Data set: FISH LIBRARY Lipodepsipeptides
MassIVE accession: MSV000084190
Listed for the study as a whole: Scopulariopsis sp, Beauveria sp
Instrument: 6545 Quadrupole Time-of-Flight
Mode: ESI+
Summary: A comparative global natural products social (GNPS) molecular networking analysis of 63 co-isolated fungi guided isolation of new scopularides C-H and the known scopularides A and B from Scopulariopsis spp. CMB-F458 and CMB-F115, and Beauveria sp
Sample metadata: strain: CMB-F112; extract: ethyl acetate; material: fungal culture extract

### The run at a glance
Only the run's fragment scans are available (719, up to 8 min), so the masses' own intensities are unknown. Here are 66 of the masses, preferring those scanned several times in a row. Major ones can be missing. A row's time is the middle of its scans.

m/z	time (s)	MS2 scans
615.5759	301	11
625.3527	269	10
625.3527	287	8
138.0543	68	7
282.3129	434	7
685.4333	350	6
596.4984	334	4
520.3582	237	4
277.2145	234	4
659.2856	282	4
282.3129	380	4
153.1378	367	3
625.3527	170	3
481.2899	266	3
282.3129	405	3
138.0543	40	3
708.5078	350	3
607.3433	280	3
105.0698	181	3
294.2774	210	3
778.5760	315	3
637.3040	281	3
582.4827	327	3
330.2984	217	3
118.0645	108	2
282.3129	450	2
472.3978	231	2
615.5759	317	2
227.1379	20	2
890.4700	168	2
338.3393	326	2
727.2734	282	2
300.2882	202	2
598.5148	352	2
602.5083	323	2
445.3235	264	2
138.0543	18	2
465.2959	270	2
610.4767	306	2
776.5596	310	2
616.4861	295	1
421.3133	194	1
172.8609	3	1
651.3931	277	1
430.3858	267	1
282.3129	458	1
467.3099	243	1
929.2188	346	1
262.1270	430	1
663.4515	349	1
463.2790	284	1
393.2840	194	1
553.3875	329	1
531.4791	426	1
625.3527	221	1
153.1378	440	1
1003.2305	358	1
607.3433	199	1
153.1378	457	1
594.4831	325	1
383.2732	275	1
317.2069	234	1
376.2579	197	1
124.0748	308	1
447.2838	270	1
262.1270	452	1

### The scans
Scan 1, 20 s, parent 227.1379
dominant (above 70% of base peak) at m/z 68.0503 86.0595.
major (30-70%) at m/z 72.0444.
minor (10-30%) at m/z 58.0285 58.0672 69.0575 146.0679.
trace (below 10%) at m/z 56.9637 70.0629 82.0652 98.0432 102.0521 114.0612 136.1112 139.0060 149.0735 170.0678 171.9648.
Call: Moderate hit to cyclo(L-Leu-L-4-Hyp), CC(C)CC1NC(=O)C2CC(O)CN2C1=O; C11H18N2O3 as [M+H]+. The formula is firmer than the structure. (Organic acids and derivatives > Carboxylic acids and derivatives)

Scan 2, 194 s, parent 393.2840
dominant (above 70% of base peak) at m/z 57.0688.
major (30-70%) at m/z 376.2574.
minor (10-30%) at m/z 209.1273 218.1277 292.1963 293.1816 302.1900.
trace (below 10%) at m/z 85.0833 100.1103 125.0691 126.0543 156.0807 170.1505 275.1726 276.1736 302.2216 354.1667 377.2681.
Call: Tentatively CC(C)(C)C(=O)Nc1cc(NC(=O)C(C)(C)C)cc(NC(=O)C(C)(C)C)c1 (C21H33N3O3, [M+NH4]+).
Possible structures for C21H33N3O3 [M+NH4]+ (probability):
  CC(C)(C)C(=O)Nc1cc(NC(=O)C(C)(C)C)cc(NC(=O)C(C)(C)C)c1 0.69
  CC(C)(C)C(=O)Nc1cccc(NC(=O)C(C)(C)C)c1NC(=O)C(C)(C)C 0.04
  something else 0.27

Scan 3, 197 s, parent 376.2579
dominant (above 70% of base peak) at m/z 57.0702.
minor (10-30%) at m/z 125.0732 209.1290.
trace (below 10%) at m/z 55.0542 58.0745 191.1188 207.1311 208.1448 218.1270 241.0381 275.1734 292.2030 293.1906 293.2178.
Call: Elutes with scan 2, and together they fit one molecule, C21H33N3O3, as [M+NH4]+ there and [M+H]+ here. [M+H]+ of C21H33N3O3, probably CC(C)(C)C(=O)Nc1cc(NC(=O)C(C)(C)C)cc(NC(=O)C(C)(C)C)c1. Class: Benzene and substituted derivatives.
Possible structures for C21H33N3O3 [M+H]+ (probability):
  CC(C)(C)C(=O)Nc1cc(NC(=O)C(C)(C)C)cc(NC(=O)C(C)(C)C)c1 0.71
  something else 0.29

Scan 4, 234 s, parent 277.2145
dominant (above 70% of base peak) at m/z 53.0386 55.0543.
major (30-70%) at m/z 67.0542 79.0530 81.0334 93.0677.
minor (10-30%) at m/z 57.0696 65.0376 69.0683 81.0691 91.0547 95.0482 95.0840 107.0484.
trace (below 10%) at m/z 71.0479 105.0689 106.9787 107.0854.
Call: Ion C18H29O2+, likely [M+H]+ of C18H28O2; structure open.

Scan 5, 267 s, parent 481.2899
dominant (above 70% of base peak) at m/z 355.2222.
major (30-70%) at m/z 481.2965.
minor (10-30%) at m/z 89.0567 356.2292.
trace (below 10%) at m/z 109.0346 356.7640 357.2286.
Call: Ion C28H42NaO5+, likely [M+Na]+ of C28H42O5; structure open. Class: Prenol lipids.

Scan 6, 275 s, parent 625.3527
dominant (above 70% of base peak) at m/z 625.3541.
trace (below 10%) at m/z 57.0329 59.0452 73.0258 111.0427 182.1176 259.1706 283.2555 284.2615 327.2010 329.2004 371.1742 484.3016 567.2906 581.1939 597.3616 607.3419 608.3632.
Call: Best formula C38H45FN4O3 as [M+H]+; not identified further.

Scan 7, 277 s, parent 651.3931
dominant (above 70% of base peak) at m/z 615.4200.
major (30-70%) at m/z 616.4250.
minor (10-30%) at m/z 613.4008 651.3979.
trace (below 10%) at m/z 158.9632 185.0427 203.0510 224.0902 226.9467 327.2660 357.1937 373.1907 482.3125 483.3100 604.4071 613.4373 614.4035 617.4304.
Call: Ion C35H61ClNaO7+, likely [M+Na]+ of C35H61ClO7; structure open.
Possible structures for C35H61ClO7 [M+Na]+ (probability):
  CCC(CCC(C)C1CCC2C3CC(Cl)C4(O)CC(OC5OC(CO)C(O)C(O)C5O)CCC4(C)C3CCC12C)C(C)C 0.46
  something else 0.54

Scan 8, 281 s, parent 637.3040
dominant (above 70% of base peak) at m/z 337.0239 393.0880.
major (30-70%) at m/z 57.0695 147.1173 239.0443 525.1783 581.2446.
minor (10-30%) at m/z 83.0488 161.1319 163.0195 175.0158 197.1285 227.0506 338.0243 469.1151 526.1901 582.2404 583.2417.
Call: Ion C33H51O8P2+, likely [M+H]+ of C33H50O8P2; structure open.
Possible structures for C33H50O8P2 [M+H]+ (probability):
  CC(C)(C)c1ccc(OP2(=O)OCC3(CO2)COP(=O)(Oc2ccc(C(C)(C)C)cc2C(C)(C)C)OC3)c(C(C)(C)C)c1 0.48
  something else 0.52

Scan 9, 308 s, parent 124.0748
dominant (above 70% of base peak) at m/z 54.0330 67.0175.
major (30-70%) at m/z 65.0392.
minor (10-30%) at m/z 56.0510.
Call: Ion C7H10NO+, likely [M+H]+ of C7H9NO; structure open.

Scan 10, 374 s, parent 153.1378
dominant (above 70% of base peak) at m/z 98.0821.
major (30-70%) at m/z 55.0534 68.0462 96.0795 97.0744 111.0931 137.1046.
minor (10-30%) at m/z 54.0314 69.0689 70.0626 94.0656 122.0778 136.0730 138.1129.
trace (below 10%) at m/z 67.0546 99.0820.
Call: [M+H]+ of C9H16N2. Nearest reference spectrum 1,8-Diazabicyclo[5.4.0]undec-7-ene, C1CCC2=NCCCN2CC1; the fit is partial, so an isomer is as likely. Class: Organoheterocyclic compounds / Azepanes.

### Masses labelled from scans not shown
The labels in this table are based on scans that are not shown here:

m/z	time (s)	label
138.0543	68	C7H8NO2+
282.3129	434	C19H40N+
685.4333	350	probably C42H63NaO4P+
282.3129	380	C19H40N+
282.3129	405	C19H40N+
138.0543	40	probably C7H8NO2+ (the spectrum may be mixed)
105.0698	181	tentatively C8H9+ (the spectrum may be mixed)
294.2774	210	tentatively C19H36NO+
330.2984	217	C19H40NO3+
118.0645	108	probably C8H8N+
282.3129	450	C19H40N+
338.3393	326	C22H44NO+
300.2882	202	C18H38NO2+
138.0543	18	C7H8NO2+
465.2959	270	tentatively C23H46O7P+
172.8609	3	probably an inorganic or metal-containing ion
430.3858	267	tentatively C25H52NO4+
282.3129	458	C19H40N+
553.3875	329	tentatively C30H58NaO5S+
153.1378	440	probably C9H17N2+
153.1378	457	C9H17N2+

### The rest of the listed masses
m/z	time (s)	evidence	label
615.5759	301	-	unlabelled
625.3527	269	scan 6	probably C38H45FN4O3 [M+H]+
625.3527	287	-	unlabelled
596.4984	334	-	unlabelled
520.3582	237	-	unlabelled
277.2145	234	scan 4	probably C18H28O2 [M+H]+
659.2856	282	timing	probably [M+Na]+ of the molecule that gives 637.3040 (C33H50O8P2)
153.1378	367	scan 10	tentatively 1,8-Diazabicyclo[5.4.0]undec-7-ene or an isomer, C9H16N2 [M+H]+, usually a lab contaminant
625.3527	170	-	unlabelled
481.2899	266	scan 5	probably C28H42O5 [M+Na]+
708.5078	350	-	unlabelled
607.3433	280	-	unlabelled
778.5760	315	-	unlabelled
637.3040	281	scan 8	probably C33H50O8P2 [M+H]+
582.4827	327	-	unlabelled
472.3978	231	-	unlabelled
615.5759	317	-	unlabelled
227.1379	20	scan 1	tentatively cyclo(L-Leu-L-4-Hyp) or an isomer, C11H18N2O3 [M+H]+
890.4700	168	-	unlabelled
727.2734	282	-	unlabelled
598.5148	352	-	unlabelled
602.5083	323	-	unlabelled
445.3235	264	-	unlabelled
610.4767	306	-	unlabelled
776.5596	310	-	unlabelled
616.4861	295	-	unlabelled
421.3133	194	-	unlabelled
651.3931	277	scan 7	probably C35H61ClO7 [M+Na]+
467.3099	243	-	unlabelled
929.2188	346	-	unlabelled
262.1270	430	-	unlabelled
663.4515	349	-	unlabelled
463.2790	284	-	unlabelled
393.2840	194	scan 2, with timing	probably [M+NH4]+ of the molecule that gives 376.2579 (C21H33N3O3), usually a lab contaminant
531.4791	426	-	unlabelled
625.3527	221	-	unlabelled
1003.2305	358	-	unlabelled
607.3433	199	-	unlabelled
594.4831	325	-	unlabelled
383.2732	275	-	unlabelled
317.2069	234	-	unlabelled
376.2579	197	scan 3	likely CC(C)(C)C(=O)Nc1cc(NC(=O)C(C)(C)C)cc(NC(=O)C(C)(C)C)c1, C21H33N3O3 [M+H]+, usually a lab contaminant
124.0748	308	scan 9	probably C7H9NO [M+H]+
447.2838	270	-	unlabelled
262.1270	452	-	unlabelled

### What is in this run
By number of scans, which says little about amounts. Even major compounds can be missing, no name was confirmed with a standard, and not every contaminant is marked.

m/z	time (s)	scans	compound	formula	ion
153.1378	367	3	tentatively 1,8-Diazabicyclo[5.4.0]undec-7-ene or an isomer, usually a lab contaminant	C9H16N2	[M+H]+
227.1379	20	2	tentatively cyclo(L-Leu-L-4-Hyp) or an isomer	C11H18N2O3	[M+H]+
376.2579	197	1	likely CC(C)(C)C(=O)Nc1cc(NC(=O)C(C)(C)C)cc(NC(=O)C(C)(C)C)c1, usually a lab contaminant	C21H33N3O3	[M+H]+